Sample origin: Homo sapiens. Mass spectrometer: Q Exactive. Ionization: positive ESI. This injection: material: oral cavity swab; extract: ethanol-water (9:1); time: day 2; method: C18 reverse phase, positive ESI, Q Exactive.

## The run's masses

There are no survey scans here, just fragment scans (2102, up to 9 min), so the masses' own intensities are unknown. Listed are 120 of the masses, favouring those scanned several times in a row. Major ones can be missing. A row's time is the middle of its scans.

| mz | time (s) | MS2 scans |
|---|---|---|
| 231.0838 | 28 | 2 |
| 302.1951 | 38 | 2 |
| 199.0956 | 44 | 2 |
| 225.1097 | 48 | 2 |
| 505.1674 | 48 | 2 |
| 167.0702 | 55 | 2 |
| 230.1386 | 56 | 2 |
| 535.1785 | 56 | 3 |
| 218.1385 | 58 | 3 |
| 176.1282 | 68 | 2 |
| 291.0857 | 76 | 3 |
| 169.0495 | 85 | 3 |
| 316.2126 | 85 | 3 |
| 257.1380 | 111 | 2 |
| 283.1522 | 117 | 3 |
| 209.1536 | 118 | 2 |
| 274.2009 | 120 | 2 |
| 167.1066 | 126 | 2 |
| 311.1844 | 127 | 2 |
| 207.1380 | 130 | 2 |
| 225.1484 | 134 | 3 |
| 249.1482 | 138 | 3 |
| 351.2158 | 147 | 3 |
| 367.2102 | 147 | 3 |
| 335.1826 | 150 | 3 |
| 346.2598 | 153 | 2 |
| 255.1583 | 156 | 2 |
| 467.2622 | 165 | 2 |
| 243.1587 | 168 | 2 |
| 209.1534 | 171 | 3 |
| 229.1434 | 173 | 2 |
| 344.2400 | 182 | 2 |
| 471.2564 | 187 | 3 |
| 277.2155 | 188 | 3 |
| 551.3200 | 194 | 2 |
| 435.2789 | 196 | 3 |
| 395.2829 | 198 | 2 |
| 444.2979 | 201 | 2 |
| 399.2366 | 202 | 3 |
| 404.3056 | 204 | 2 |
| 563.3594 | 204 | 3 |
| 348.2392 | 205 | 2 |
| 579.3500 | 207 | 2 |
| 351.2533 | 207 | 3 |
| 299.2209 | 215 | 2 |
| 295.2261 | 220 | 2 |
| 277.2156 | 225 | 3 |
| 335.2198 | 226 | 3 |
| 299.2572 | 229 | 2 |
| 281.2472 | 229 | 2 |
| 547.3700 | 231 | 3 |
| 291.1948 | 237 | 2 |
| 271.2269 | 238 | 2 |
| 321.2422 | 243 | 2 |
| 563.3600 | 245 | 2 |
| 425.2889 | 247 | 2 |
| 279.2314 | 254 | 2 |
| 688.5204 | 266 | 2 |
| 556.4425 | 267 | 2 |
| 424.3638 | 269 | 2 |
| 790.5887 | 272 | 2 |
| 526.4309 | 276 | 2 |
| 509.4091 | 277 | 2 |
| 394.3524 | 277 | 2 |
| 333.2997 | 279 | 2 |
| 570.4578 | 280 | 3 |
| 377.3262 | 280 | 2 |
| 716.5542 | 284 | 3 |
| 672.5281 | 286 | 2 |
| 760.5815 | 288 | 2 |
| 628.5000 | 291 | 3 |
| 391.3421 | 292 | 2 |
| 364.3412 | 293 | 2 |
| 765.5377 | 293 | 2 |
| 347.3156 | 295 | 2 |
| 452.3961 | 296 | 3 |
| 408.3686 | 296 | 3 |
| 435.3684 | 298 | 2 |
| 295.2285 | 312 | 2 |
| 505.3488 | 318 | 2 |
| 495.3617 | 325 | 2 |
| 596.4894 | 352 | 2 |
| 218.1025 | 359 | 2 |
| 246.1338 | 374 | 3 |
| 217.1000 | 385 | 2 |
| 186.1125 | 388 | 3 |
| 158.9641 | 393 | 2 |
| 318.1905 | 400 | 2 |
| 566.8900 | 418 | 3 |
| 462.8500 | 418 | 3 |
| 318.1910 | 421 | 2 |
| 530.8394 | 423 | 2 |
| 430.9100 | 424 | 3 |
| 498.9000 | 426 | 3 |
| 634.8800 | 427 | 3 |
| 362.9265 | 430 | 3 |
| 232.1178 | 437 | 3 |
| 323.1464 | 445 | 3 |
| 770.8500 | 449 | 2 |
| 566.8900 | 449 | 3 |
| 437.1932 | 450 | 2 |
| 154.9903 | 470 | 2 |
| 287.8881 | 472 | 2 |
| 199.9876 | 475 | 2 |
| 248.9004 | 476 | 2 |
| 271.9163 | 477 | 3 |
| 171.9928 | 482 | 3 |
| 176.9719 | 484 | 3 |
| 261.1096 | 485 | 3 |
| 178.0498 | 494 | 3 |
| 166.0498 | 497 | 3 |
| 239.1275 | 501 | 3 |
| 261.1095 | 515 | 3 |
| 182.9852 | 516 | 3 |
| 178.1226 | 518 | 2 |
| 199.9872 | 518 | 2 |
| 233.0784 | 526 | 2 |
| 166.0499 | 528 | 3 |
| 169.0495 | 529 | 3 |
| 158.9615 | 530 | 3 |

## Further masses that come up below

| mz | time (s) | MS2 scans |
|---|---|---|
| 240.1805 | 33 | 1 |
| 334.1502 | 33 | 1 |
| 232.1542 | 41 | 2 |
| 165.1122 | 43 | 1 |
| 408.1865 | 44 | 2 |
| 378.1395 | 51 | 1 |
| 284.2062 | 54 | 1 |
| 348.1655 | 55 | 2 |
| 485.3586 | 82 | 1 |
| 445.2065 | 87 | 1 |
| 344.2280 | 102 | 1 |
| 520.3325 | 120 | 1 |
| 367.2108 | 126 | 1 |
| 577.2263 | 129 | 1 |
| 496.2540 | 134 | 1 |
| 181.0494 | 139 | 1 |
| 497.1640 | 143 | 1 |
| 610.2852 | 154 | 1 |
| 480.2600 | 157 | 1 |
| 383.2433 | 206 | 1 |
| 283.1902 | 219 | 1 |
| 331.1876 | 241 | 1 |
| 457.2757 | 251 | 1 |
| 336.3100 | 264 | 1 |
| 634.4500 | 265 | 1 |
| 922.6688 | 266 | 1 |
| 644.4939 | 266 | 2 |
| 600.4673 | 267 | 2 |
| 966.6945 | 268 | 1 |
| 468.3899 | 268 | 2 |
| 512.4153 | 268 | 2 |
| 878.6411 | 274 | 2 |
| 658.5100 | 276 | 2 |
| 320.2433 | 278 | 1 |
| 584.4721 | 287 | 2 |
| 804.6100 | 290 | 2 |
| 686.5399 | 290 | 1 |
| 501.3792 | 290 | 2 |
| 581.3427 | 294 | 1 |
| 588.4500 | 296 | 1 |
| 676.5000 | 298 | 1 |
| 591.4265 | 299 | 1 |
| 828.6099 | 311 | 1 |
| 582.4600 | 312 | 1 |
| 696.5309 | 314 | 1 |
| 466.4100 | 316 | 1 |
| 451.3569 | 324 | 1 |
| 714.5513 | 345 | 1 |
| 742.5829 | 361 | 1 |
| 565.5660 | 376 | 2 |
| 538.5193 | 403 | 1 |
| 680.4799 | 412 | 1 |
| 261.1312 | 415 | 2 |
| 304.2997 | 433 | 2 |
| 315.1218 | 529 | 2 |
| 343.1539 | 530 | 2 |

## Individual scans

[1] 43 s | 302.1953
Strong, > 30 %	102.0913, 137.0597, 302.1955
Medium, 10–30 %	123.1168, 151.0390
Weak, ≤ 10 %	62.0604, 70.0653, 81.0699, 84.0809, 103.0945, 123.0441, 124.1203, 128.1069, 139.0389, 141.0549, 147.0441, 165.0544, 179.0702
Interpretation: Tentatively CC1(C)CC(OC(=O)CCC(=O)O)CC(C)(C)N1CCO (C15H27NO5, [M+H]+). Estimated probability 0.61.
Candidates for C15H27NO5 [M+H]+, with the chance of each:
CC1(C)CC(OC(=O)CCC(=O)O)CC(C)(C)N1CCO (0.61)
CC1(C)CC(O)CC(C)(C)N1CCOC(=O)CCC(=O)O (0.05)
CCON1C(C)(C)CC(OC(=O)CCC(=O)O)CC1(C)C (0.04)
CC(O)N1C(C)(C)CC(OC(=O)CCC(=O)O)CC1(C)C (0.03)
something else (0.27)
Peaks:
62.0604 C2H8NO+
81.0699 C6H9+
102.0913 C5H12NO+
123.0441 C7H7O2+
123.1168 C9H15+ (loss of C6H13NO5)
137.0597 C8H9O2+
151.0390 C8H7O3+
302.1955 precursor

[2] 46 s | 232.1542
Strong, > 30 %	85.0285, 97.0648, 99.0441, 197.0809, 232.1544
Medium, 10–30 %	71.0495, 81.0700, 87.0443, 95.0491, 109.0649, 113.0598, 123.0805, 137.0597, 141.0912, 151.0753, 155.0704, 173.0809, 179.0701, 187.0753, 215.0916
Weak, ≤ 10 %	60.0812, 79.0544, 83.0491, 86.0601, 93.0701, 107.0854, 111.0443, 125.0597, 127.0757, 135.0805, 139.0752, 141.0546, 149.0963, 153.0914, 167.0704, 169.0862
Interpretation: Fragments are those of a acylcarnitine. Mass fits CAR 4:0, C11H21NO4, as [M+H]+. The spectrum gives chain length, not branching or attachment site.
Peaks:
60.0812 C3H10N+ (loss of C8H12O4)
71.0495 C4H7O+ (loss of C7H15NO3)
79.0544 C6H7+
81.0700 C6H9+ (loss of C5H13NO4)
83.0491 C5H7O+ (loss of C6H15NO3)
85.0285 C4H5O2+ (loss of C7H17NO2)
86.0601 C4H8NO+ (loss of C7H14O3)
87.0443 C4H7O2+ (loss of C7H15NO2)
93.0701 C7H9+
95.0491 C6H7O+
97.0648 C6H9O+ (loss of C5H13NO3)
99.0441 C5H7O2+ (loss of C6H15NO2)
107.0854 C8H11+
109.0649 C7H9O+
111.0443 C6H7O2+
113.0598 C6H9O2+ (loss of C5H13NO2)
125.0597 C7H9O2+
127.0757 C7H11O2+ (loss of C4H11NO2)
137.0597 C8H9O2+
139.0752 C8H11O2+
141.0912 C8H13O2+ (loss of C3H9NO2)
149.0963 C10H13O+
151.0753 C9H11O2+
153.0914 C9H13O2+
155.0704 C8H11O3+
169.0862 C9H13O3+
173.0809 C8H13O4+ (loss of C3H9N)
232.1544 precursor

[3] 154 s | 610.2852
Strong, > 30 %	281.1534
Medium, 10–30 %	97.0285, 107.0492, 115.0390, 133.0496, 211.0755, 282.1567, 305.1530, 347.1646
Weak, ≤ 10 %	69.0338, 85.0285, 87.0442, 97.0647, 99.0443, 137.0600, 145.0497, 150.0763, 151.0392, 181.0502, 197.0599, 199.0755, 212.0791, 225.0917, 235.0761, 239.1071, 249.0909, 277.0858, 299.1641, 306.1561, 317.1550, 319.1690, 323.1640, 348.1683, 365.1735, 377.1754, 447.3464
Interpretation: Tentatively Aceroside III, OCC1(O)COC(OCC2OC(OC3CCCCc4ccc(O)c(c4)Oc4ccc(cc4)CC3)C(O)C(O)C2O)C1O or a related isomer (C30H40O12, [M+NH4]+). Estimated probability 0.52.
Candidates for C30H40O12 [M+NH4]+, with the chance of each:
Aceroside III, OCC1(O)COC(OCC2OC(OC3CCCCc4ccc(O)c(c4)Oc4ccc(cc4)CC3)C(O)C(O)C2O)C1O (0.34)
OCC1(O)COC(OCC2OC(OC3CCCCc4ccc(O)c(c4)Oc4cccc(c4)CC3)C(O)C(O)C2O)C1O (0.13)
something else (0.53)
Peaks:
69.0338 C4H5O+
85.0285 C4H5O2+
87.0442 C4H7O2+
97.0285 C5H5O2+
107.0492 C7H7O+
115.0390 C5H7O3+
133.0496 C5H9O4+
137.0600 C8H9O2+
150.0763 C5H12NO4+
151.0392 C8H7O3+
197.0599 C13H9O2+
211.0755 C14H11O2+
225.0917 C15H13O2+
235.0761 C16H11O2+
281.1534 C19H21O2+
299.1641 C19H23O3+
305.1530 C21H21O2+
323.1640 C21H23O3+

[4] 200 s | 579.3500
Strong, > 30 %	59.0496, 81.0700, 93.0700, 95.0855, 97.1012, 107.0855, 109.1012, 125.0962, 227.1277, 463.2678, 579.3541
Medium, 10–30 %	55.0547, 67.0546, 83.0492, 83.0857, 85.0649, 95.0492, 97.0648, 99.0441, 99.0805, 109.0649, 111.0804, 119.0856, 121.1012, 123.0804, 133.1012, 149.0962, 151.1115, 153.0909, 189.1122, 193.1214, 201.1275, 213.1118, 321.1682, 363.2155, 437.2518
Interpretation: Tentatively PPG (9), CC(O)COC(C)COC(C)COC(C)COC(C)COC(C)COC(C)COC(C)COC(C)CO (C27H56O10, [M+K]+). Another ion of the same compound would help confirm this. Estimated probability 0.69.
Peaks:
55.0547 C4H7+
59.0496 C3H7O+
67.0546 C5H7+
81.0700 C6H9+
83.0492 C5H7O+
83.0857 C6H11+
85.0649 C5H9O+
93.0700 C7H9+
95.0492 C6H7O+
95.0855 C7H11+
97.0648 C6H9O+
97.1012 C7H13+
99.0441 C5H7O2+
99.0805 C6H11O+
107.0855 C8H11+
109.0649 C7H9O+
109.1012 C8H13+
111.0804 C7H11O+
119.0856 C9H11+
149.0962 C10H13O+
151.1115 C10H15O+
153.0909 C9H13O2+
189.1122 C9H17O4+
193.1214 C12H17O2+
201.1275 C14H17O+
213.1118 C11H17O4+
227.1277 C12H19O4+
463.2678 C21H44KO8+ (loss of C6H12O2)
579.3541 precursor

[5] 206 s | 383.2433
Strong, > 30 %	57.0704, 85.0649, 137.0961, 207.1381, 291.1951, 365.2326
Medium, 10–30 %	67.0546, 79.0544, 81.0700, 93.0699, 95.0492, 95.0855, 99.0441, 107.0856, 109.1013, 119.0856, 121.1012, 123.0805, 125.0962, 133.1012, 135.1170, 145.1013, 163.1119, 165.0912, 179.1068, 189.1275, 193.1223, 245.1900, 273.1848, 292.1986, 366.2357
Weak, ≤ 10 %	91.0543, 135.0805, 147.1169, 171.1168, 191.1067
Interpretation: Tentatively the lipid MG 18:4;O2 (C21H34O6, [M+H]+). Estimated probability 0.56.
Peaks:
57.0704 C4H9+
67.0546 C5H7+
79.0544 C6H7+
81.0700 C6H9+
85.0649 C5H9O+
91.0543 C7H7+
93.0699 C7H9+
95.0492 C6H7O+
95.0855 C7H11+
99.0441 C5H7O2+
107.0856 C8H11+
109.1013 C8H13+
119.0856 C9H11+
135.1170 C10H15+
137.0961 C9H13O+
145.1013 C11H13+
147.1169 C11H15+
163.1119 C11H15O+
165.0912 C10H13O2+
171.1168 C13H15+
179.1068 C11H15O2+
189.1275 C13H17O+ (loss of C8H18O5)
191.1067 C12H15O2+ (loss of C9H20O4)
193.1223 C12H17O2+ (loss of C9H18O4)
207.1381 C13H19O2+ (loss of C8H16O4)
245.1900 C17H25O+ (loss of C4H10O5)
273.1848 C18H25O2+
291.1951 C18H27O3+ (loss of C3H8O3)
365.2326 C21H33O5+ (loss of H2O)

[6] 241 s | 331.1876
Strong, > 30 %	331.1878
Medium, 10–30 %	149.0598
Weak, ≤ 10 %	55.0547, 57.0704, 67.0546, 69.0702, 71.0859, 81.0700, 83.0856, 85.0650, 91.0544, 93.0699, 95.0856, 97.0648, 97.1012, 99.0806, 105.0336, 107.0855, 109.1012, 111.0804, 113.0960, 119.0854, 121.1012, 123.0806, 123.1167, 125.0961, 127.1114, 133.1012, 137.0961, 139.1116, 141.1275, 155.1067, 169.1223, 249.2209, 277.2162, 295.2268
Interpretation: Tentatively 2-(2-heptoxyethoxy)ethyl benzoate, CCCCCCCOCCOCCOC(=O)c1ccccc1 (C18H28O4, [M+Na]+). A better scan would help confirm this. Estimated probability 0.61.
Candidates for C18H28O4 [M+Na]+, with the chance of each:
2-(2-heptoxyethoxy)ethyl benzoate, CCCCCCCOCCOCCOC(=O)c1ccccc1 (0.61)
something else (0.39)
Peaks:
57.0704 C4H9+
67.0546 C5H7+
69.0702 C5H9+
71.0859 C5H11+
81.0700 C6H9+
83.0856 C6H11+
93.0699 C7H9+
95.0856 C7H11+
97.1012 C7H13+
105.0336 C7H5O+
109.1012 C8H13+
141.1275 C9H17O+ (loss of C9H11NaO3)
149.0598 C9H9O2+ (loss of C9H19NaO2)
155.1067 C9H15O2+ (loss of C9H13NaO2)
331.1878 precursor

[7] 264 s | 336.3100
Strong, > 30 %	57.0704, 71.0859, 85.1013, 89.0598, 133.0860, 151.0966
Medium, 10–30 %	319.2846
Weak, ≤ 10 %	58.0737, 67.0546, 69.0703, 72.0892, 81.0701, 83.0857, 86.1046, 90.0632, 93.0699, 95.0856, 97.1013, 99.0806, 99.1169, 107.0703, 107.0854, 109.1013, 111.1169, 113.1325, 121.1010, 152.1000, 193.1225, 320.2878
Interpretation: Likely Triethylene Glycol Monododecyl Ether, CCCCCCCCCCCCOCCOCCOCCO or a close isomer (C18H38O4, [M+NH4]+). Estimated probability 0.78. Class: Organooxygen compounds.
Peaks:
57.0704 C4H9+
69.0703 C5H9+
71.0859 C5H11+
81.0701 C6H9+
85.1013 C6H13+
99.1169 C7H15+
107.0703 C4H11O3+
151.0966 C6H15O4+ (loss of C12H27N)
319.2846 C18H39O4+ (loss of NH3)

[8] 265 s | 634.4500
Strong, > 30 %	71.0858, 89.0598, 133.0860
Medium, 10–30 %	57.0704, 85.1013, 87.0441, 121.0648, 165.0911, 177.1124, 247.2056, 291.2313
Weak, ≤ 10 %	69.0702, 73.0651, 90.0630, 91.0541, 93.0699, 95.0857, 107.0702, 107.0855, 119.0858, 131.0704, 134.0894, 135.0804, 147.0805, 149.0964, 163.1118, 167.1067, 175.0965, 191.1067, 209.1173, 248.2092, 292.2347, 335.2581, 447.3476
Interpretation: Level 2: Nonoxynol-9 | C33H60O10 | [M+NH4]+ | CCCCCCCCCc1ccc(OCCOCCOCCOCCOCCOCCOCCOCCOCCO)cc1. Belongs to Benzenoids > Phenol ethers.
Peaks:
57.0704 C4H9+
71.0858 C5H11+
85.1013 C6H13+
87.0441 C4H7O2+
89.0598 C4H9O2+
91.0541 C7H7+ benzyl/tropylium
93.0699 C7H9+
107.0702 C4H11O3+
119.0858 C9H11+
121.0648 C8H9O+
131.0704 C6H11O3+
147.0805 C10H11O+
149.0964 C10H13O+
163.1118 C11H15O+
165.0911 C10H13O2+
175.0965 C8H15O4+
177.1124 C8H17O4+
191.1067 C12H15O2+
209.1173 C12H17O3+
247.2056 C17H27O+
291.2313 C19H31O2+
335.2581 C21H35O3+

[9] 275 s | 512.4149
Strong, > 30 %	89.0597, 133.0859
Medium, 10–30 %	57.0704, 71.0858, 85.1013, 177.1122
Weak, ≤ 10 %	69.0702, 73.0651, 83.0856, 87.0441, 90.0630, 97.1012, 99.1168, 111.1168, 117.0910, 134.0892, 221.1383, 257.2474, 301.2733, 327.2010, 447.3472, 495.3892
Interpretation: Tentatively Dodecylheptaglycol, CCCCCCCCCCCCOCCOCCOCCOCCOCCOCCOCCO or a related isomer (C26H54O8, [M+NH4]+). Estimated probability 0.54. Class: Organooxygen compounds.
Peaks:
57.0704 C4H9+
71.0858 C5H11+
73.0651 C4H9O+
85.1013 C6H13+
89.0597 C4H9O2+
97.1012 C7H13+
117.0910 C6H13O2+
177.1122 C8H17O4+
257.2474 C16H33O2+
327.2010 C14H31O8+ (loss of C12H27N)
495.3892 C26H55O8+ (loss of NH3)

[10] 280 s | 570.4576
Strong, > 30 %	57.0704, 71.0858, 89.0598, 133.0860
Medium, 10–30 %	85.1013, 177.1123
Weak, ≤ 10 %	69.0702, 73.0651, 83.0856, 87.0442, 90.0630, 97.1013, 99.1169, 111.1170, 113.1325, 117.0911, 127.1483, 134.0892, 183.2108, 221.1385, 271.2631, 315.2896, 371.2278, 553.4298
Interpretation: Tentatively CCCCCCCCCCCCCOCCOCCOCCOCCOCCOCCOCCOCCO or a related isomer (C29H60O9, [M+NH4]+). Estimated probability 0.52. Class: Organooxygen compounds.
Candidates for C29H60O9 [M+NH4]+, with the chance of each:
CCCCCCCCCCCCCOCCOCCOCCOCCOCCOCCOCCOCCO (0.41)
CC(C)CCCCCCCCCCOCCOCCOCCOCCOCCOCCOCCOCCO (0.10)
something else (0.49)
Peaks:
57.0704 C4H9+
71.0858 C5H11+
73.0651 C4H9O+
85.1013 C6H13+
87.0442 C4H7O2+
89.0598 C4H9O2+
99.1169 C7H15+
117.0911 C6H13O2+
177.1123 C8H17O4+
371.2278 C16H35O9+ (loss of C13H29N)

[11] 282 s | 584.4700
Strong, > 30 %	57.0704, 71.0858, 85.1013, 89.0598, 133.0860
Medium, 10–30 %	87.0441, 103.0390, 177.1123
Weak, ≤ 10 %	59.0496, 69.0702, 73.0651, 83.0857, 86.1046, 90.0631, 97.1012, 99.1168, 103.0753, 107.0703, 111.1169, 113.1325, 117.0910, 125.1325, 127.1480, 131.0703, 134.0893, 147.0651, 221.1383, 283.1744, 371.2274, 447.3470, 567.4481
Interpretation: Tentatively CCCCCCCCCCCCCCOCCOCCOCCOCCOCCOCCOCCOCCO or a related isomer (C30H62O9, [M+NH4]+). Estimated probability 0.59. Class: Organooxygen compounds.
Peaks:
57.0704 C4H9+
69.0702 C5H9+
71.0858 C5H11+
73.0651 C4H9O+
83.0857 C6H11+
85.1013 C6H13+
87.0441 C4H7O2+
89.0598 C4H9O2+
99.1168 C7H15+
103.0390 C4H7O3+
103.0753 C5H11O2+
117.0910 C6H13O2+
131.0703 C6H11O3+
177.1123 C8H17O4+
371.2274 C16H35O9+

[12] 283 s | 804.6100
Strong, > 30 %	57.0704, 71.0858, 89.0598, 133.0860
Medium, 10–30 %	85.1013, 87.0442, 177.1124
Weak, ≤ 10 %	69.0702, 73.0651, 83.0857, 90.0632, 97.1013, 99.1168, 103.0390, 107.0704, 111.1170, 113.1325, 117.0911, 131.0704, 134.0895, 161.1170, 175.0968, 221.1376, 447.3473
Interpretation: Tentatively CCCCCCCCCCCCCCOCCOCCOCCOCCOCCOCCOCCOCCOCCOCCOCCOCCOCCO or a related isomer (C40H82O14, [M+NH4]+). Estimated probability 0.52. Class: Organooxygen compounds.
Peaks:
57.0704 C4H9+
69.0702 C5H9+
71.0858 C5H11+
73.0651 C4H9O+
83.0857 C6H11+
85.1013 C6H13+
87.0442 C4H7O2+
89.0598 C4H9O2+
117.0911 C6H13O2+
177.1124 C8H17O4+

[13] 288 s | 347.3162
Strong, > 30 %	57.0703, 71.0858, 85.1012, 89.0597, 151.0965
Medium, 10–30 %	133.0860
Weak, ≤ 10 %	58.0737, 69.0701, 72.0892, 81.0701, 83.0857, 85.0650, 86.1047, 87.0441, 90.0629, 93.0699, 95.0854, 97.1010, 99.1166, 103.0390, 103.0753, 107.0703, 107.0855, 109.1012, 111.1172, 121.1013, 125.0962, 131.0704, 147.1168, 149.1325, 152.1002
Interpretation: Tentatively 2-[2-(2-tetradecoxyethoxy)ethoxy]ethanol, CCCCCCCCCCCCCCOCCOCCOCCO or a related isomer (C20H42O4, [M+H]+). Estimated probability 0.70. Class: Organooxygen compounds.
Peaks:
57.0703 C4H9+
69.0701 C5H9+
71.0858 C5H11+
81.0701 C6H9+
85.1012 C6H13+
87.0441 C4H7O2+
99.1166 C7H15+
107.0703 C4H11O3+
131.0704 C6H11O3+
151.0965 C6H15O4+ (loss of C14H28)

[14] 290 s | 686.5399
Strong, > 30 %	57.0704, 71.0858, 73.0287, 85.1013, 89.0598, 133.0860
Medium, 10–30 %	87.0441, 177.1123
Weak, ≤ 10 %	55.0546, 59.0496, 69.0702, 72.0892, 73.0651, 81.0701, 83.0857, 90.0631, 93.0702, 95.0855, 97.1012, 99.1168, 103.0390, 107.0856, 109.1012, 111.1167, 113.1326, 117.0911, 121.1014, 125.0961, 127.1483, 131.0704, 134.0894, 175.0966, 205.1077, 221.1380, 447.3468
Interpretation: Tentatively CCCCCCCCCCCCCCCOCCOCCOCCOCCOCCOCCOCCOCCOCCOCCO or a related isomer (C35H72O11, [M+NH4]+). Estimated probability 0.53. Class: Organooxygen compounds.
Candidates for C35H72O11 [M+NH4]+, with the chance of each:
CCCCCCCCCCCCCCCOCCOCCOCCOCCOCCOCCOCCOCCOCCOCCO (0.40)
something else (0.60)
Peaks:
57.0704 C4H9+
69.0702 C5H9+
71.0858 C5H11+
73.0287 C3H5O2+
73.0651 C4H9O+
81.0701 C6H9+
83.0857 C6H11+
85.1013 C6H13+
87.0441 C4H7O2+
89.0598 C4H9O2+
97.1012 C7H13+
99.1168 C7H15+
103.0390 C4H7O3+
117.0911 C6H13O2+
131.0704 C6H11O3+
177.1123 C8H17O4+

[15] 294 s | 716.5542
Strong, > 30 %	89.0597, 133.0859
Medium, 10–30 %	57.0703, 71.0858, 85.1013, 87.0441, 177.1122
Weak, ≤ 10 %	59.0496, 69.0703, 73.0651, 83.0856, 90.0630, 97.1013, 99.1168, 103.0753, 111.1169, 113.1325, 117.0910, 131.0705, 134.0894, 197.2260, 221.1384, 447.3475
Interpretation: Tentatively CCCCCCCCCCCCCCOCCOCCOCCOCCOCCOCCOCCOCCOCCOCCOCCO or a related isomer (C36H74O12, [M+NH4]+). Estimated probability 0.56. Class: Organooxygen compounds.
Peaks:
57.0703 C4H9+
59.0496 C3H7O+
71.0858 C5H11+
73.0651 C4H9O+
83.0856 C6H11+
85.1013 C6H13+
87.0441 C4H7O2+
89.0597 C4H9O2+
97.1013 C7H13+
103.0753 C5H11O2+
117.0910 C6H13O2+
177.1122 C8H17O4+

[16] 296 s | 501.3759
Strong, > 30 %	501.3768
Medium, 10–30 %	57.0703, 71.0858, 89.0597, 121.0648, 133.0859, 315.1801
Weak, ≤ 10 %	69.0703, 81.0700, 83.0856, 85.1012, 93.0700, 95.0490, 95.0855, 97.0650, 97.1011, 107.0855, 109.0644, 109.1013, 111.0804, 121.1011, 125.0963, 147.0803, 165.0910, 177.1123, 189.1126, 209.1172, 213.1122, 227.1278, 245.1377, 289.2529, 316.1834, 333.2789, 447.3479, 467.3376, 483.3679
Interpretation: Tentatively 3,6,9,12,15,18-Hexaoxadotriacontan-1-ol, CCCCCCCCCCCCCCOCCOCCOCCOCCOCCOCCO or a related isomer (C26H54O7, [M+Na]+). Estimated probability 0.59. Class: Organooxygen compounds. Another ion of the same compound would help confirm this.
Peaks:
57.0703 C4H9+
69.0703 C5H9+
71.0858 C5H11+
81.0700 C6H9+
83.0856 C6H11+
85.1012 C6H13+
93.0700 C7H9+
95.0490 C6H7O+
95.0855 C7H11+
97.0650 C6H9O+
97.1011 C7H13+
107.0855 C8H11+
109.0644 C7H9O+
109.1013 C8H13+
111.0804 C7H11O+
121.0648 C8H9O+
147.0803 C10H11O+
165.0910 C10H13O2+
189.1126 C9H17O4+
209.1172 C12H17O3+
213.1122 C11H17O4+
227.1278 C12H19O4+
245.1377 C12H21O5+
483.3679 C26H52NaO6+ (loss of H2O)
501.3768 precursor

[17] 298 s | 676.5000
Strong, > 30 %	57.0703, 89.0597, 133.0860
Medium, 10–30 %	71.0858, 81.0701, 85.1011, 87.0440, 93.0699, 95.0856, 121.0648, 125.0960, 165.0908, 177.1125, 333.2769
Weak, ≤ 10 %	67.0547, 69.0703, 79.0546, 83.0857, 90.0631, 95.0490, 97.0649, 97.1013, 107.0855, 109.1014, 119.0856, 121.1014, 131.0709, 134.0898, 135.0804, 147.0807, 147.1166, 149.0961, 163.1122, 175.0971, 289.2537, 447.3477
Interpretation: Tentatively CCCCCCCCCCCCc1ccc(OCCOCCOCCOCCOCCOCCOCCOCCOCCO)cc1 or a related isomer (C36H66O10, [M+NH4]+). Estimated probability 0.52. Class: Phenol ethers.
Candidates for C36H66O10 [M+NH4]+, with the chance of each:
CCCCCCCCCCCCc1ccc(OCCOCCOCCOCCOCCOCCOCCOCCOCCO)cc1 (0.31)
something else (0.69)
Peaks:
57.0703 C4H9+
67.0547 C5H7+
69.0703 C5H9+
71.0858 C5H11+
81.0701 C6H9+
85.1011 C6H13+
87.0440 C4H7O2+
93.0699 C7H9+
95.0856 C7H11+
97.1013 C7H13+
107.0855 C8H11+
109.1014 C8H13+
119.0856 C9H11+
121.0648 C8H9O+
147.0807 C10H11O+
147.1166 C11H15+
149.0961 C10H13O+
163.1122 C11H15O+
165.0908 C10H13O2+
289.2537 C20H33O+
333.2769 C22H37O2+

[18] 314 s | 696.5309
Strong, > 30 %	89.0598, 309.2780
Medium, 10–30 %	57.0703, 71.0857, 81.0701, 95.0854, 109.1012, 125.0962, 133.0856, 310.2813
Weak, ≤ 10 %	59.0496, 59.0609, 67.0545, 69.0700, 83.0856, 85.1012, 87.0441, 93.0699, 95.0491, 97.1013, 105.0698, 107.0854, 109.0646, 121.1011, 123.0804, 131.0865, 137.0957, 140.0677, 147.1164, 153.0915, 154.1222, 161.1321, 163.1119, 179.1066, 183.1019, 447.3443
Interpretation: Tentatively CCCCCCCCC=CCCCCCCCC(=O)OCCOCCOCCOCCOCCOCCOCCOCCOCCO or a related isomer (C36H70O11, [M+NH4]+). Estimated probability 0.61. Class: Fatty Acyls.
Peaks:
57.0703 C4H9+
67.0545 C5H7+
69.0700 C5H9+
71.0857 C5H11+
81.0701 C6H9+
83.0856 C6H11+
85.1012 C6H13+
87.0441 C4H7O2+
89.0598 C4H9O2+
93.0699 C7H9+
95.0854 C7H11+
107.0854 C8H11+
109.0646 C7H9O+
109.1012 C8H13+
309.2780 C20H37O2+

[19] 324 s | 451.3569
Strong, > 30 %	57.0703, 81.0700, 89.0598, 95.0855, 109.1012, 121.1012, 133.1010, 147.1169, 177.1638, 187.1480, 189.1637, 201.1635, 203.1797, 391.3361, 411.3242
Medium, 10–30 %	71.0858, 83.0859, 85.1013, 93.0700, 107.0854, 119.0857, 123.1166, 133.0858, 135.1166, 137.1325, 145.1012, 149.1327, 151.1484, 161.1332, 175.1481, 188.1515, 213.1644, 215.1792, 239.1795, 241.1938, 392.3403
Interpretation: [M+H-H2O]+ of C31H48O3, probably methyl betulonate, C=C(C)C1CCC2(C(=O)OC)CCC3(C)C(CCC4C5(C)CCC(=O)C(C)(C)C5CCC43C)C12. Estimated probability 0.72. Class: Prenol lipids.
Candidates for C31H48O3 [M+H-H2O]+, with the chance of each:
methyl betulonate, C=C(C)C1CCC2(C(=O)OC)CCC3(C)C(CCC4C5(C)CCC(=O)C(C)(C)C5CCC43C)C12 (0.72)
something else (0.28)
Peaks:
57.0703 C4H9+
71.0858 C5H11+
81.0700 C6H9+
83.0859 C6H11+
85.1013 C6H13+
93.0700 C7H9+
95.0855 C7H11+
107.0854 C8H11+
109.1012 C8H13+
119.0857 C9H11+
123.1166 C9H15+
135.1166 C10H15+
137.1325 C10H17+
145.1012 C11H13+
147.1169 C11H15+
149.1327 C11H17+
151.1484 C11H19+
161.1332 C12H17+
175.1481 C13H19+
177.1638 C13H21+
187.1480 C14H19+
189.1637 C14H21+
201.1635 C15H21+
203.1797 C15H23+
213.1644 C16H21+
215.1792 C16H23+
239.1795 C18H23+
241.1938 C18H25+
391.3361 C29H43+ (loss of C2H4O2)
411.3242 C28H43O2+ (loss of C3H4)

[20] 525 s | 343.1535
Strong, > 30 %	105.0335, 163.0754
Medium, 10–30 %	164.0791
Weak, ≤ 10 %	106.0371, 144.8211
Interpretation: Tentatively Di(propylene glycol) dibenzoate, CC(COCC(C)OC(=O)c1ccccc1)OC(=O)c1ccccc1 (C20H22O5, [M+H]+). Estimated probability 0.61. Class: Benzene and substituted derivatives.
Candidates for C20H22O5 [M+H]+, with the chance of each:
Di(propylene glycol) dibenzoate, CC(COCC(C)OC(=O)c1ccccc1)OC(=O)c1ccccc1 (0.61)
2-(2-benzoyloxypropoxy)propyl benzoate, CC(COC(=O)c1ccccc1)OCC(C)OC(=O)c1ccccc1 (0.11)
3-(3-benzoyloxypropoxy)propyl benzoate, O=C(OCCCOCCCOC(=O)c1ccccc1)c1ccccc1 (0.10)
2-(1-benzoyloxypropan-2-yloxy)propyl benzoate, CC(COC(=O)c1ccccc1)OC(C)COC(=O)c1ccccc1 (0.09)
something else (0.09)
Peaks:
105.0335 C7H5O+
163.0754 C10H11O2+ (loss of C10H12O3)

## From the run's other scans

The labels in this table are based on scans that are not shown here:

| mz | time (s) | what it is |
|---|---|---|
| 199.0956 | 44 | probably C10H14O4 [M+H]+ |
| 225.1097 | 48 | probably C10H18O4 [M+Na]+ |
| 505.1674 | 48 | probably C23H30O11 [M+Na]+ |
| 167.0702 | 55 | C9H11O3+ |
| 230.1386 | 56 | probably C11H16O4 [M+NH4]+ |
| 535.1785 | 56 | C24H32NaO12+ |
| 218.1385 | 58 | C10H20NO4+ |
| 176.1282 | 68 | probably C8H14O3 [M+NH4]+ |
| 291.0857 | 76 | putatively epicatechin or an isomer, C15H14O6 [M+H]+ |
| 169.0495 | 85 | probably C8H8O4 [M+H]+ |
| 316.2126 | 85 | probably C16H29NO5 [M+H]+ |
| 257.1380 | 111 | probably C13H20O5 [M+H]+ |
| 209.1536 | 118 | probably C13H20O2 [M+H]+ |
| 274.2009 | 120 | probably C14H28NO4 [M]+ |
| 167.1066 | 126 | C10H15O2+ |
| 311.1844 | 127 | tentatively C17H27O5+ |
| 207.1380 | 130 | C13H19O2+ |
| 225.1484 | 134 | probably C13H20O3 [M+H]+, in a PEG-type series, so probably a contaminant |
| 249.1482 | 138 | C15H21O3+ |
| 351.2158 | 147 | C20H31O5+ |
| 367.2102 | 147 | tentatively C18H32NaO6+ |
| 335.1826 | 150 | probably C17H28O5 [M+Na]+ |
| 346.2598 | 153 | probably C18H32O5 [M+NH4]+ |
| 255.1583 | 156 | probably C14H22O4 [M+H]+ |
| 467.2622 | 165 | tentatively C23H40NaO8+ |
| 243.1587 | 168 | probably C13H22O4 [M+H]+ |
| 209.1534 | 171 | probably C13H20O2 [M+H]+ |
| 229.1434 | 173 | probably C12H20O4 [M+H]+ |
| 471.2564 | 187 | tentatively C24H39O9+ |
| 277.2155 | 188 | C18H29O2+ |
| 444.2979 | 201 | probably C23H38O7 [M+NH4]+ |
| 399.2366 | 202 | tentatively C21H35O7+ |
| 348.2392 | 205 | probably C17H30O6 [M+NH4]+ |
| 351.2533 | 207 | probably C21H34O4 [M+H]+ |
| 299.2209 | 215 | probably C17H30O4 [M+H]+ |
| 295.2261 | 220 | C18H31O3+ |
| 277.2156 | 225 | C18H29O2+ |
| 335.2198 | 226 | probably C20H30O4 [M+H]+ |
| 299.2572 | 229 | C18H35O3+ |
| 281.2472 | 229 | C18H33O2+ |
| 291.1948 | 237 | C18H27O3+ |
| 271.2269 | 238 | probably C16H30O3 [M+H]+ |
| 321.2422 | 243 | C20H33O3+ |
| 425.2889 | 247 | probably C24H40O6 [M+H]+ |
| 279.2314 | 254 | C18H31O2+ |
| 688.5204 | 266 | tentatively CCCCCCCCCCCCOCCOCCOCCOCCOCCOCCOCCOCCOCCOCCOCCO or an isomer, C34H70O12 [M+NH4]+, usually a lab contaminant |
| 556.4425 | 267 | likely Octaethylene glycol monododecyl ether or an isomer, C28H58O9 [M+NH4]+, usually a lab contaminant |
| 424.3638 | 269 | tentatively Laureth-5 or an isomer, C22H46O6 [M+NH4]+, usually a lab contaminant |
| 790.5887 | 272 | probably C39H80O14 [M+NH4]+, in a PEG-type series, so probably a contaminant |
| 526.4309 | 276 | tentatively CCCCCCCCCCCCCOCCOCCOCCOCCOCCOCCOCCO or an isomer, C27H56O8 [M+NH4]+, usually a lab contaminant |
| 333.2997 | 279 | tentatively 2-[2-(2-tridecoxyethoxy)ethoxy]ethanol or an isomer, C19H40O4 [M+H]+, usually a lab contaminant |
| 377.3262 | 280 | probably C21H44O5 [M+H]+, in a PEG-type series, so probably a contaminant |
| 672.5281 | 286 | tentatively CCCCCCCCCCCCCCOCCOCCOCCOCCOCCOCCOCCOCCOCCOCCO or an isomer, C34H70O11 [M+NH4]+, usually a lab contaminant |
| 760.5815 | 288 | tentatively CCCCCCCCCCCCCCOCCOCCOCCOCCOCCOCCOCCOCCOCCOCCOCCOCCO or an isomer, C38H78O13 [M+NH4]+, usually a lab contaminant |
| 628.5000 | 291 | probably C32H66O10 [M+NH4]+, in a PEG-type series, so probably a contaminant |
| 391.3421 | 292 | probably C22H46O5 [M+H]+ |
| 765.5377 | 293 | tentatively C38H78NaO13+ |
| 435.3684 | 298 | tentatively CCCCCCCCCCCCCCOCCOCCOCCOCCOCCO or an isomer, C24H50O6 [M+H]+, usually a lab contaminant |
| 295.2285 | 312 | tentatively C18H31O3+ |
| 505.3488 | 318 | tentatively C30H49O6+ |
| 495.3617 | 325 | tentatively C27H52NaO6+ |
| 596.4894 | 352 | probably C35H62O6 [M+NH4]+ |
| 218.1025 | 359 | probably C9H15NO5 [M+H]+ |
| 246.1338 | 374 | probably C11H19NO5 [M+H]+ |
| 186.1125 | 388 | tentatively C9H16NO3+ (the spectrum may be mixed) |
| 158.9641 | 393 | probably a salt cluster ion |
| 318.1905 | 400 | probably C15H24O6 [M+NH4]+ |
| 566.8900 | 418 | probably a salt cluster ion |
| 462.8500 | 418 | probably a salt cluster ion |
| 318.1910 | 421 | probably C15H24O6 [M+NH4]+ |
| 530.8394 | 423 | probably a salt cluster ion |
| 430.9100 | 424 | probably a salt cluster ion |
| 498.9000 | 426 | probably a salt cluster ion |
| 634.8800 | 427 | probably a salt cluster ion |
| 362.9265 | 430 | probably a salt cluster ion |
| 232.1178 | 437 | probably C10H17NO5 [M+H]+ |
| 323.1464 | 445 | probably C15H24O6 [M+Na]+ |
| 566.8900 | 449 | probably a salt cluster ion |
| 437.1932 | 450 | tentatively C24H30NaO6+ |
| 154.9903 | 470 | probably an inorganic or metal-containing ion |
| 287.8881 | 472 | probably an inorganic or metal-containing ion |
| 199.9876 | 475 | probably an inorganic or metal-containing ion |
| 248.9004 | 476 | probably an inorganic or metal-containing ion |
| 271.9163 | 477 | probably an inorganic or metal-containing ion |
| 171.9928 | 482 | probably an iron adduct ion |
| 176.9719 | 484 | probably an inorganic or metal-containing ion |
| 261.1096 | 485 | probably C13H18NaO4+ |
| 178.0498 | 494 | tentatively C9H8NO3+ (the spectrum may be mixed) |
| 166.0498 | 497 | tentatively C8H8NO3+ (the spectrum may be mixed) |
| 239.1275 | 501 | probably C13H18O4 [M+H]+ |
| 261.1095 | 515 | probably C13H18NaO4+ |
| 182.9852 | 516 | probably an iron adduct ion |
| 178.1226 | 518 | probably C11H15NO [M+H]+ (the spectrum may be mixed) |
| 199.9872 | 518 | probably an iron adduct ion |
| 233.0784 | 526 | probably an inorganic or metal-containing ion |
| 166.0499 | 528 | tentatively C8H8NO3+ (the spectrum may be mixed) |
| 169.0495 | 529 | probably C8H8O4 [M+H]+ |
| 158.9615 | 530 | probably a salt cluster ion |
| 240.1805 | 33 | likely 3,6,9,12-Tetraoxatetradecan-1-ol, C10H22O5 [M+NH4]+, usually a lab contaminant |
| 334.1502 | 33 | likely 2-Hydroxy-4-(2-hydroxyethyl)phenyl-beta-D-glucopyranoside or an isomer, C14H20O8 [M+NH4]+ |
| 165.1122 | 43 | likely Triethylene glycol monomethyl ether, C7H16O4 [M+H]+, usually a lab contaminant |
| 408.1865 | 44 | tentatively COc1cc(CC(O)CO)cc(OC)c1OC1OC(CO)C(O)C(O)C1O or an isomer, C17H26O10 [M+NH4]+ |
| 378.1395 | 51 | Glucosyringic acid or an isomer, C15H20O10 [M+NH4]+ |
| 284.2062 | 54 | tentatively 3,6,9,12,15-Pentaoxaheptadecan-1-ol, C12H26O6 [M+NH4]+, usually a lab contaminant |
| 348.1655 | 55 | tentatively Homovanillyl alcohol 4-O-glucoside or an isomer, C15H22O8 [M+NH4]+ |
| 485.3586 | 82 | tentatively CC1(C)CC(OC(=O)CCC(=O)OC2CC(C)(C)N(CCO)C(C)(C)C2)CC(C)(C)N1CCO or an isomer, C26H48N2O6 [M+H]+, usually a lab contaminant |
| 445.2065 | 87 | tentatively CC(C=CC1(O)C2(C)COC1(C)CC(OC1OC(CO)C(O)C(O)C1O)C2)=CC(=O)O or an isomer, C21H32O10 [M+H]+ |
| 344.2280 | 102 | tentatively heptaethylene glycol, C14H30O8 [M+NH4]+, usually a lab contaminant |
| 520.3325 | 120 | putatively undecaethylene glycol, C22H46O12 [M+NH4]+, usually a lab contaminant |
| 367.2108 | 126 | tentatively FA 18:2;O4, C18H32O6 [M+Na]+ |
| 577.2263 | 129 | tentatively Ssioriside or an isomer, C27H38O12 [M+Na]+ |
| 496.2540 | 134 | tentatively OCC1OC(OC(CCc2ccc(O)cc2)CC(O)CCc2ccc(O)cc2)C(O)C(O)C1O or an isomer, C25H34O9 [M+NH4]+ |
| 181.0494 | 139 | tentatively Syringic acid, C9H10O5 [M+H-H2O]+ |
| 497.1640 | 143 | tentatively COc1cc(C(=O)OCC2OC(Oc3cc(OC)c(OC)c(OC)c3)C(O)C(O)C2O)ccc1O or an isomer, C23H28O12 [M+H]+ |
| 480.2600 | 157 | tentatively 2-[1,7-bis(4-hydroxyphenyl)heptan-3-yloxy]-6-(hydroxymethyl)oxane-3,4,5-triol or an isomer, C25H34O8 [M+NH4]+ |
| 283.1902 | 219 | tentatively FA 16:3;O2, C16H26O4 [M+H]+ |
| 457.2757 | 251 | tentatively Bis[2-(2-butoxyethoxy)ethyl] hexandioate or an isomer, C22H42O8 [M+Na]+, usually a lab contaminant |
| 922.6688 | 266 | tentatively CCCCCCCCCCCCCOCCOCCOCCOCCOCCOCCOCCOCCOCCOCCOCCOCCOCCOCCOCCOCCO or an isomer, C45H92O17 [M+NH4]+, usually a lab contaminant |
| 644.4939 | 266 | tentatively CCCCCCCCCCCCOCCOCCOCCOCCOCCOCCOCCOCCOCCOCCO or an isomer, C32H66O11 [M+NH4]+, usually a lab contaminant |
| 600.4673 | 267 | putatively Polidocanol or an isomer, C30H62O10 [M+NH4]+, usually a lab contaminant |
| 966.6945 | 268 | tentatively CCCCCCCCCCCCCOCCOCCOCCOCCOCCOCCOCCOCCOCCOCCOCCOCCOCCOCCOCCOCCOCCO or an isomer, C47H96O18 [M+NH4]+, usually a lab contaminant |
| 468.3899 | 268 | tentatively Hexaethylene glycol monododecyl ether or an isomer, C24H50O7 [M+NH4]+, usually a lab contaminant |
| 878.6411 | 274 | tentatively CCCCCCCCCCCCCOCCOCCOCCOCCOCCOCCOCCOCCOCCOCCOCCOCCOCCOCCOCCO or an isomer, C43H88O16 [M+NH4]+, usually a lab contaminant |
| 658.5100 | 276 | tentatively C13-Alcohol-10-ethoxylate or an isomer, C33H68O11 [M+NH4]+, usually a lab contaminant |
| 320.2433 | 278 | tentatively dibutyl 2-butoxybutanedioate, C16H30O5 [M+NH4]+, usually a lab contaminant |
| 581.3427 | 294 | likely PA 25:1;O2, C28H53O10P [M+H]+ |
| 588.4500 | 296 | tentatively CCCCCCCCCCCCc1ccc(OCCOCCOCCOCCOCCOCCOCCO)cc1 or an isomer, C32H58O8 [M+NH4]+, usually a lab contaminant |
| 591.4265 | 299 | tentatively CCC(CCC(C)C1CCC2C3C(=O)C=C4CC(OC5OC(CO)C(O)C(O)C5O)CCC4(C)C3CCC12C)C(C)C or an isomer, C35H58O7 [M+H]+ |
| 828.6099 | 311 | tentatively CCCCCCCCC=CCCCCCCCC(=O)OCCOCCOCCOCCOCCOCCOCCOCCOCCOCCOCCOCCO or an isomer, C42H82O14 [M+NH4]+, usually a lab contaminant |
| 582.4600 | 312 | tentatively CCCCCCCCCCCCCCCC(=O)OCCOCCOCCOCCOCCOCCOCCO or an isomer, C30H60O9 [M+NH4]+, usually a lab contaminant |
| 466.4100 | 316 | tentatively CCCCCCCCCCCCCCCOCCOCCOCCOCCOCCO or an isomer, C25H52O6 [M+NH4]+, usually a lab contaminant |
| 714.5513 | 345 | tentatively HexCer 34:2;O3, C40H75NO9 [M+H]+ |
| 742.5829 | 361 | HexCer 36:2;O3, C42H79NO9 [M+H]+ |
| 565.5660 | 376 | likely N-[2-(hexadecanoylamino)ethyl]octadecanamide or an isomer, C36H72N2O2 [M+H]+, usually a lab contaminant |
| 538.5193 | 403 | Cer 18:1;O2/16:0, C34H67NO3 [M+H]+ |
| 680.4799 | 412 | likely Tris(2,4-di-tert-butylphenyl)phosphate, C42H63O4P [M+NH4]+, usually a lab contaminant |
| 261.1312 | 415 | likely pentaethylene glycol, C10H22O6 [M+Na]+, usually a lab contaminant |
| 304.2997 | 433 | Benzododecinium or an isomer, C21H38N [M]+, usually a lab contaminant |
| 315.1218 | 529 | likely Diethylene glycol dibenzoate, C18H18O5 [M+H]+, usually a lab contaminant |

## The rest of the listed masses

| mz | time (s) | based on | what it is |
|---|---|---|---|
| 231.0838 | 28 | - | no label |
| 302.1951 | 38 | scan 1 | tentatively CC1(C)CC(OC(=O)CCC(=O)O)CC(C)(C)N1CCO, C15H27NO5 [M+H]+, usually a lab contaminant |
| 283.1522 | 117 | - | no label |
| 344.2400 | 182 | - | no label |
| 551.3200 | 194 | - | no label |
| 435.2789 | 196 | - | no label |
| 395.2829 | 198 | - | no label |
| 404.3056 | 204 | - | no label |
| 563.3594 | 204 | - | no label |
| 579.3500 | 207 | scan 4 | tentatively PPG (9), C27H56O10 [M+K]+, usually a lab contaminant |
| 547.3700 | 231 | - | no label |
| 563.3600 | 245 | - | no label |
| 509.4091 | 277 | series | likely an ethoxylated polymer, one of a series with steps of C2H4O |
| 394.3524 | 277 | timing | probably [M+NH4]+ of the molecule that gives 377.3262 (C21H44O5), in a PEG-type series, so probably a contaminant |
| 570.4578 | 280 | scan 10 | tentatively CCCCCCCCCCCCCOCCOCCOCCOCCOCCOCCOCCOCCO or an isomer, C29H60O9 [M+NH4]+, usually a lab contaminant |
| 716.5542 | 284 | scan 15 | tentatively CCCCCCCCCCCCCCOCCOCCOCCOCCOCCOCCOCCOCCOCCOCCOCCO or an isomer, C36H74O12 [M+NH4]+, usually a lab contaminant |
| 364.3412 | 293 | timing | probably [M+NH4]+ of the molecule that gives 347.3156 (tentatively 2-[2-(2-tetradecoxyethoxy)ethoxy]ethanol or an isomer), usually a lab contaminant |
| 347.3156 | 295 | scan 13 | tentatively 2-[2-(2-tetradecoxyethoxy)ethoxy]ethanol or an isomer, C20H42O4 [M+H]+, usually a lab contaminant |
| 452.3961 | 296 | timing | probably [M+NH4]+ of the molecule that gives 435.3684 (tentatively CCCCCCCCCCCCCCOCCOCCOCCOCCOCCO or an isomer), usually a lab contaminant |
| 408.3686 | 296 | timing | probably [M+NH4]+ of the molecule that gives 391.3421 (C22H46O5) |
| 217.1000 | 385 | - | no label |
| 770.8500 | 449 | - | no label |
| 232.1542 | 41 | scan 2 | CAR 4:0, C11H21NO4 [M+H]+ |
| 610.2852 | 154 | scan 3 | tentatively Aceroside III or an isomer, C30H40O12 [M+NH4]+ |
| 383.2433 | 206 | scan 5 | tentatively MG 18:4;O2, C21H34O6 [M+H]+ |
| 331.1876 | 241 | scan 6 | tentatively 2-(2-heptoxyethoxy)ethyl benzoate, C18H28O4 [M+Na]+, usually a lab contaminant |
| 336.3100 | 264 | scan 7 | likely Triethylene Glycol Monododecyl Ether or an isomer, C18H38O4 [M+NH4]+, usually a lab contaminant |
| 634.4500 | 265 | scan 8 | putatively Nonoxynol-9, C33H60O10 [M+NH4]+, usually a lab contaminant |
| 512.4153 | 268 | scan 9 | tentatively Dodecylheptaglycol or an isomer, C26H54O8 [M+NH4]+, usually a lab contaminant |
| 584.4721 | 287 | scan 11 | tentatively CCCCCCCCCCCCCCOCCOCCOCCOCCOCCOCCOCCOCCO or an isomer, C30H62O9 [M+NH4]+, usually a lab contaminant |
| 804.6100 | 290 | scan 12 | tentatively CCCCCCCCCCCCCCOCCOCCOCCOCCOCCOCCOCCOCCOCCOCCOCCOCCOCCO or an isomer, C40H82O14 [M+NH4]+, usually a lab contaminant |
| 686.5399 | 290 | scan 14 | tentatively CCCCCCCCCCCCCCCOCCOCCOCCOCCOCCOCCOCCOCCOCCOCCO or an isomer, C35H72O11 [M+NH4]+, usually a lab contaminant |
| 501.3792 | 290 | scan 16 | tentatively 3,6,9,12,15,18-Hexaoxadotriacontan-1-ol or an isomer, C26H54O7 [M+Na]+, usually a lab contaminant |
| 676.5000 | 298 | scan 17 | tentatively CCCCCCCCCCCCc1ccc(OCCOCCOCCOCCOCCOCCOCCOCCOCCO)cc1 or an isomer, C36H66O10 [M+NH4]+, usually a lab contaminant |
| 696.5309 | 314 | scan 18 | tentatively CCCCCCCCC=CCCCCCCCC(=O)OCCOCCOCCOCCOCCOCCOCCOCCOCCO or an isomer, C36H70O11 [M+NH4]+, usually a lab contaminant |
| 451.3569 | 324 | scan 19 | likely methyl betulonate, C31H48O3 [M+H-H2O]+ |
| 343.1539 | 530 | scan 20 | tentatively Di(propylene glycol) dibenzoate, C20H22O5 [M+H]+, usually a lab contaminant |

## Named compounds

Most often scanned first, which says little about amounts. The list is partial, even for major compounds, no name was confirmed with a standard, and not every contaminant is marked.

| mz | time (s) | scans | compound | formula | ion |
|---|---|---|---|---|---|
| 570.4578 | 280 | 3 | tentatively CCCCCCCCCCCCCOCCOCCOCCOCCOCCOCCOCCOCCO or an isomer, usually a lab contaminant | C29H60O9 | [M+NH4]+ |
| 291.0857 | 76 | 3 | putatively epicatechin or an isomer | C15H14O6 | [M+H]+ |
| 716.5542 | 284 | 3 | tentatively CCCCCCCCCCCCCCOCCOCCOCCOCCOCCOCCOCCOCCOCCOCCOCCO or an isomer, usually a lab contaminant | C36H74O12 | [M+NH4]+ |
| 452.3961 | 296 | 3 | tentatively CCCCCCCCCCCCCCOCCOCCOCCOCCOCCO or an isomer, usually a lab contaminant | C24H50O6 | probably [M+NH4]+ |
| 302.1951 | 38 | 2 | tentatively CC1(C)CC(OC(=O)CCC(=O)O)CC(C)(C)N1CCO, usually a lab contaminant | C15H27NO5 | [M+H]+ |
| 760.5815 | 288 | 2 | tentatively CCCCCCCCCCCCCCOCCOCCOCCOCCOCCOCCOCCOCCOCCOCCOCCOCCO or an isomer, usually a lab contaminant | C38H78O13 | [M+NH4]+ |
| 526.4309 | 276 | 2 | tentatively CCCCCCCCCCCCCOCCOCCOCCOCCOCCOCCOCCO or an isomer, usually a lab contaminant | C27H56O8 | [M+NH4]+ |
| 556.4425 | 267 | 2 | likely Octaethylene glycol monododecyl ether or an isomer, usually a lab contaminant | C28H58O9 | [M+NH4]+ |
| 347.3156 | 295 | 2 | tentatively 2-[2-(2-tetradecoxyethoxy)ethoxy]ethanol or an isomer, usually a lab contaminant | C20H42O4 | [M+H]+ |
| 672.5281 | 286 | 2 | tentatively CCCCCCCCCCCCCCOCCOCCOCCOCCOCCOCCOCCOCCOCCOCCO or an isomer, usually a lab contaminant | C34H70O11 | [M+NH4]+ |
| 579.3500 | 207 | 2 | tentatively PPG (9), usually a lab contaminant | C27H56O10 | [M+K]+ |
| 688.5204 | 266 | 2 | tentatively CCCCCCCCCCCCOCCOCCOCCOCCOCCOCCOCCOCCOCCOCCOCCO or an isomer, usually a lab contaminant | C34H70O12 | [M+NH4]+ |
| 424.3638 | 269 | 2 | tentatively Laureth-5 or an isomer, usually a lab contaminant | C22H46O6 | [M+NH4]+ |
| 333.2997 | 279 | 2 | tentatively 2-[2-(2-tridecoxyethoxy)ethoxy]ethanol or an isomer, usually a lab contaminant | C19H40O4 | [M+H]+ |
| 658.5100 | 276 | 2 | tentatively C13-Alcohol-10-ethoxylate or an isomer, usually a lab contaminant | C33H68O11 | [M+NH4]+ |
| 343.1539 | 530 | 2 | tentatively Di(propylene glycol) dibenzoate, usually a lab contaminant | C20H22O5 | [M+H]+ |
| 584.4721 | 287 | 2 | tentatively CCCCCCCCCCCCCCOCCOCCOCCOCCOCCOCCOCCOCCO or an isomer, usually a lab contaminant | C30H62O9 | [M+NH4]+ |
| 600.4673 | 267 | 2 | putatively Polidocanol or an isomer, usually a lab contaminant | C30H62O10 | [M+NH4]+ |
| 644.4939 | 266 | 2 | tentatively CCCCCCCCCCCCOCCOCCOCCOCCOCCOCCOCCOCCOCCOCCO or an isomer, usually a lab contaminant | C32H66O11 | [M+NH4]+ |
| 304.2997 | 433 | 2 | Benzododecinium or an isomer, usually a lab contaminant | C21H38N | [M]+ |
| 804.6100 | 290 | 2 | tentatively CCCCCCCCCCCCCCOCCOCCOCCOCCOCCOCCOCCOCCOCCOCCOCCOCCOCCO or an isomer, usually a lab contaminant | C40H82O14 | [M+NH4]+ |
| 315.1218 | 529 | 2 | likely Diethylene glycol dibenzoate, usually a lab contaminant | C18H18O5 | [M+H]+ |
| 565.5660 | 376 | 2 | likely N-[2-(hexadecanoylamino)ethyl]octadecanamide or an isomer, usually a lab contaminant | C36H72N2O2 | [M+H]+ |
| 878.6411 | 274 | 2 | tentatively CCCCCCCCCCCCCOCCOCCOCCOCCOCCOCCOCCOCCOCCOCCOCCOCCOCCOCCOCCO or an isomer, usually a lab contaminant | C43H88O16 | [M+NH4]+ |
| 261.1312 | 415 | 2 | likely pentaethylene glycol, usually a lab contaminant | C10H22O6 | [M+Na]+ |
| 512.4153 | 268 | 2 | tentatively Dodecylheptaglycol or an isomer, usually a lab contaminant | C26H54O8 | [M+NH4]+ |
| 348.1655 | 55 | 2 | tentatively Homovanillyl alcohol 4-O-glucoside or an isomer | C15H22O8 | [M+NH4]+ |
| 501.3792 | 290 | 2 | tentatively 3,6,9,12,15,18-Hexaoxadotriacontan-1-ol or an isomer, usually a lab contaminant | C26H54O7 | [M+Na]+ |
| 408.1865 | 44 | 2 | tentatively COc1cc(CC(O)CO)cc(OC)c1OC1OC(CO)C(O)C(O)C1O or an isomer | C17H26O10 | [M+NH4]+ |
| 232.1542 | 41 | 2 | CAR 4:0 | C11H21NO4 | [M+H]+ |
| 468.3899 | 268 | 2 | tentatively Hexaethylene glycol monododecyl ether or an isomer, usually a lab contaminant | C24H50O7 | [M+NH4]+ |
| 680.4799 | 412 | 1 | likely Tris(2,4-di-tert-butylphenyl)phosphate, usually a lab contaminant | C42H63O4P | [M+NH4]+ |
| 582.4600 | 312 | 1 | tentatively CCCCCCCCCCCCCCCC(=O)OCCOCCOCCOCCOCCOCCOCCO or an isomer, usually a lab contaminant | C30H60O9 | [M+NH4]+ |
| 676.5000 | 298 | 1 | tentatively CCCCCCCCCCCCc1ccc(OCCOCCOCCOCCOCCOCCOCCOCCOCCO)cc1 or an isomer, usually a lab contaminant | C36H66O10 | [M+NH4]+ |
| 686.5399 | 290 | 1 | tentatively CCCCCCCCCCCCCCCOCCOCCOCCOCCOCCOCCOCCOCCOCCOCCO or an isomer, usually a lab contaminant | C35H72O11 | [M+NH4]+ |
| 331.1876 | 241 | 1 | tentatively 2-(2-heptoxyethoxy)ethyl benzoate, usually a lab contaminant | C18H28O4 | [M+Na]+ |
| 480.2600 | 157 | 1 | tentatively 2-[1,7-bis(4-hydroxyphenyl)heptan-3-yloxy]-6-(hydroxymethyl)oxane-3,4,5-triol or an isomer | C25H34O8 | [M+NH4]+ |
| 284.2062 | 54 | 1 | tentatively 3,6,9,12,15-Pentaoxaheptadecan-1-ol, usually a lab contaminant | C12H26O6 | [M+NH4]+ |
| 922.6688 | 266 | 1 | tentatively CCCCCCCCCCCCCOCCOCCOCCOCCOCCOCCOCCOCCOCCOCCOCCOCCOCCOCCOCCOCCO or an isomer, usually a lab contaminant | C45H92O17 | [M+NH4]+ |
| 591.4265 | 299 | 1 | tentatively CCC(CCC(C)C1CCC2C3C(=O)C=C4CC(OC5OC(CO)C(O)C(O)C5O)CCC4(C)C3CCC12C)C(C)C or an isomer | C35H58O7 | [M+H]+ |
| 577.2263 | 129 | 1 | tentatively Ssioriside or an isomer | C27H38O12 | [M+Na]+ |
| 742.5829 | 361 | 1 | HexCer 36:2;O3 | C42H79NO9 | [M+H]+ |
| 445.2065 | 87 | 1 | tentatively CC(C=CC1(O)C2(C)COC1(C)CC(OC1OC(CO)C(O)C(O)C1O)C2)=CC(=O)O or an isomer | C21H32O10 | [M+H]+ |
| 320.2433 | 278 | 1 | tentatively dibutyl 2-butoxybutanedioate, usually a lab contaminant | C16H30O5 | [M+NH4]+ |
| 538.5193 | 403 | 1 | Cer 18:1;O2/16:0 | C34H67NO3 | [M+H]+ |
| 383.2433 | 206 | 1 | tentatively MG 18:4;O2 | C21H34O6 | [M+H]+ |
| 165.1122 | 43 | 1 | likely Triethylene glycol monomethyl ether, usually a lab contaminant | C7H16O4 | [M+H]+ |
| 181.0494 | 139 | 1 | tentatively Syringic acid | C9H10O5 | [M+H-H2O]+ |
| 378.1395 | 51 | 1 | Glucosyringic acid or an isomer | C15H20O10 | [M+NH4]+ |
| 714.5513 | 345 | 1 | tentatively HexCer 34:2;O3 | C40H75NO9 | [M+H]+ |
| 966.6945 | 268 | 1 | tentatively CCCCCCCCCCCCCOCCOCCOCCOCCOCCOCCOCCOCCOCCOCCOCCOCCOCCOCCOCCOCCOCCO or an isomer, usually a lab contaminant | C47H96O18 | [M+NH4]+ |
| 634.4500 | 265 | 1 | putatively Nonoxynol-9, usually a lab contaminant | C33H60O10 | [M+NH4]+ |
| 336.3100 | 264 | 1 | likely Triethylene Glycol Monododecyl Ether or an isomer, usually a lab contaminant | C18H38O4 | [M+NH4]+ |
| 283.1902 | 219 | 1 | tentatively FA 16:3;O2 | C16H26O4 | [M+H]+ |
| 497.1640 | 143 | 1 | tentatively COc1cc(C(=O)OCC2OC(Oc3cc(OC)c(OC)c(OC)c3)C(O)C(O)C2O)ccc1O or an isomer | C23H28O12 | [M+H]+ |
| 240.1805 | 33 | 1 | likely 3,6,9,12-Tetraoxatetradecan-1-ol, usually a lab contaminant | C10H22O5 | [M+NH4]+ |
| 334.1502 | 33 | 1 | likely 2-Hydroxy-4-(2-hydroxyethyl)phenyl-beta-D-glucopyranoside or an isomer | C14H20O8 | [M+NH4]+ |
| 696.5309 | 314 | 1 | tentatively CCCCCCCCC=CCCCCCCCC(=O)OCCOCCOCCOCCOCCOCCOCCOCCOCCO or an isomer, usually a lab contaminant | C36H70O11 | [M+NH4]+ |
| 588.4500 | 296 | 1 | tentatively CCCCCCCCCCCCc1ccc(OCCOCCOCCOCCOCCOCCOCCO)cc1 or an isomer, usually a lab contaminant | C32H58O8 | [M+NH4]+ |
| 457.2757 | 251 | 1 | tentatively Bis[2-(2-butoxyethoxy)ethyl] hexandioate or an isomer, usually a lab contaminant | C22H42O8 | [M+Na]+ |
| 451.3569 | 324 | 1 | likely methyl betulonate | C31H48O3 | [M+H-H2O]+ |
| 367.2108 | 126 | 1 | tentatively FA 18:2;O4 | C18H32O6 | [M+Na]+ |
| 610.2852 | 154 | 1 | tentatively Aceroside III or an isomer | C30H40O12 | [M+NH4]+ |
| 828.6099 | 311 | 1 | tentatively CCCCCCCCC=CCCCCCCCC(=O)OCCOCCOCCOCCOCCOCCOCCOCCOCCOCCOCCOCCO or an isomer, usually a lab contaminant | C42H82O14 | [M+NH4]+ |
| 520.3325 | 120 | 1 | putatively undecaethylene glycol, usually a lab contaminant | C22H46O12 | [M+NH4]+ |
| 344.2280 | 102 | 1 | tentatively heptaethylene glycol, usually a lab contaminant | C14H30O8 | [M+NH4]+ |
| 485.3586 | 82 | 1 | tentatively CC1(C)CC(OC(=O)CCC(=O)OC2CC(C)(C)N(CCO)C(C)(C)C2)CC(C)(C)N1CCO or an isomer, usually a lab contaminant | C26H48N2O6 | [M+H]+ |
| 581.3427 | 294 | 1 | likely PA 25:1;O2 | C28H53O10P | [M+H]+ |
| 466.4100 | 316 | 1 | tentatively CCCCCCCCCCCCCCCOCCOCCOCCOCCOCCO or an isomer, usually a lab contaminant | C25H52O6 | [M+NH4]+ |
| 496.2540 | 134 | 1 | tentatively OCC1OC(OC(CCc2ccc(O)cc2)CC(O)CCc2ccc(O)cc2)C(O)C(O)C1O or an isomer | C25H34O9 | [M+NH4]+ |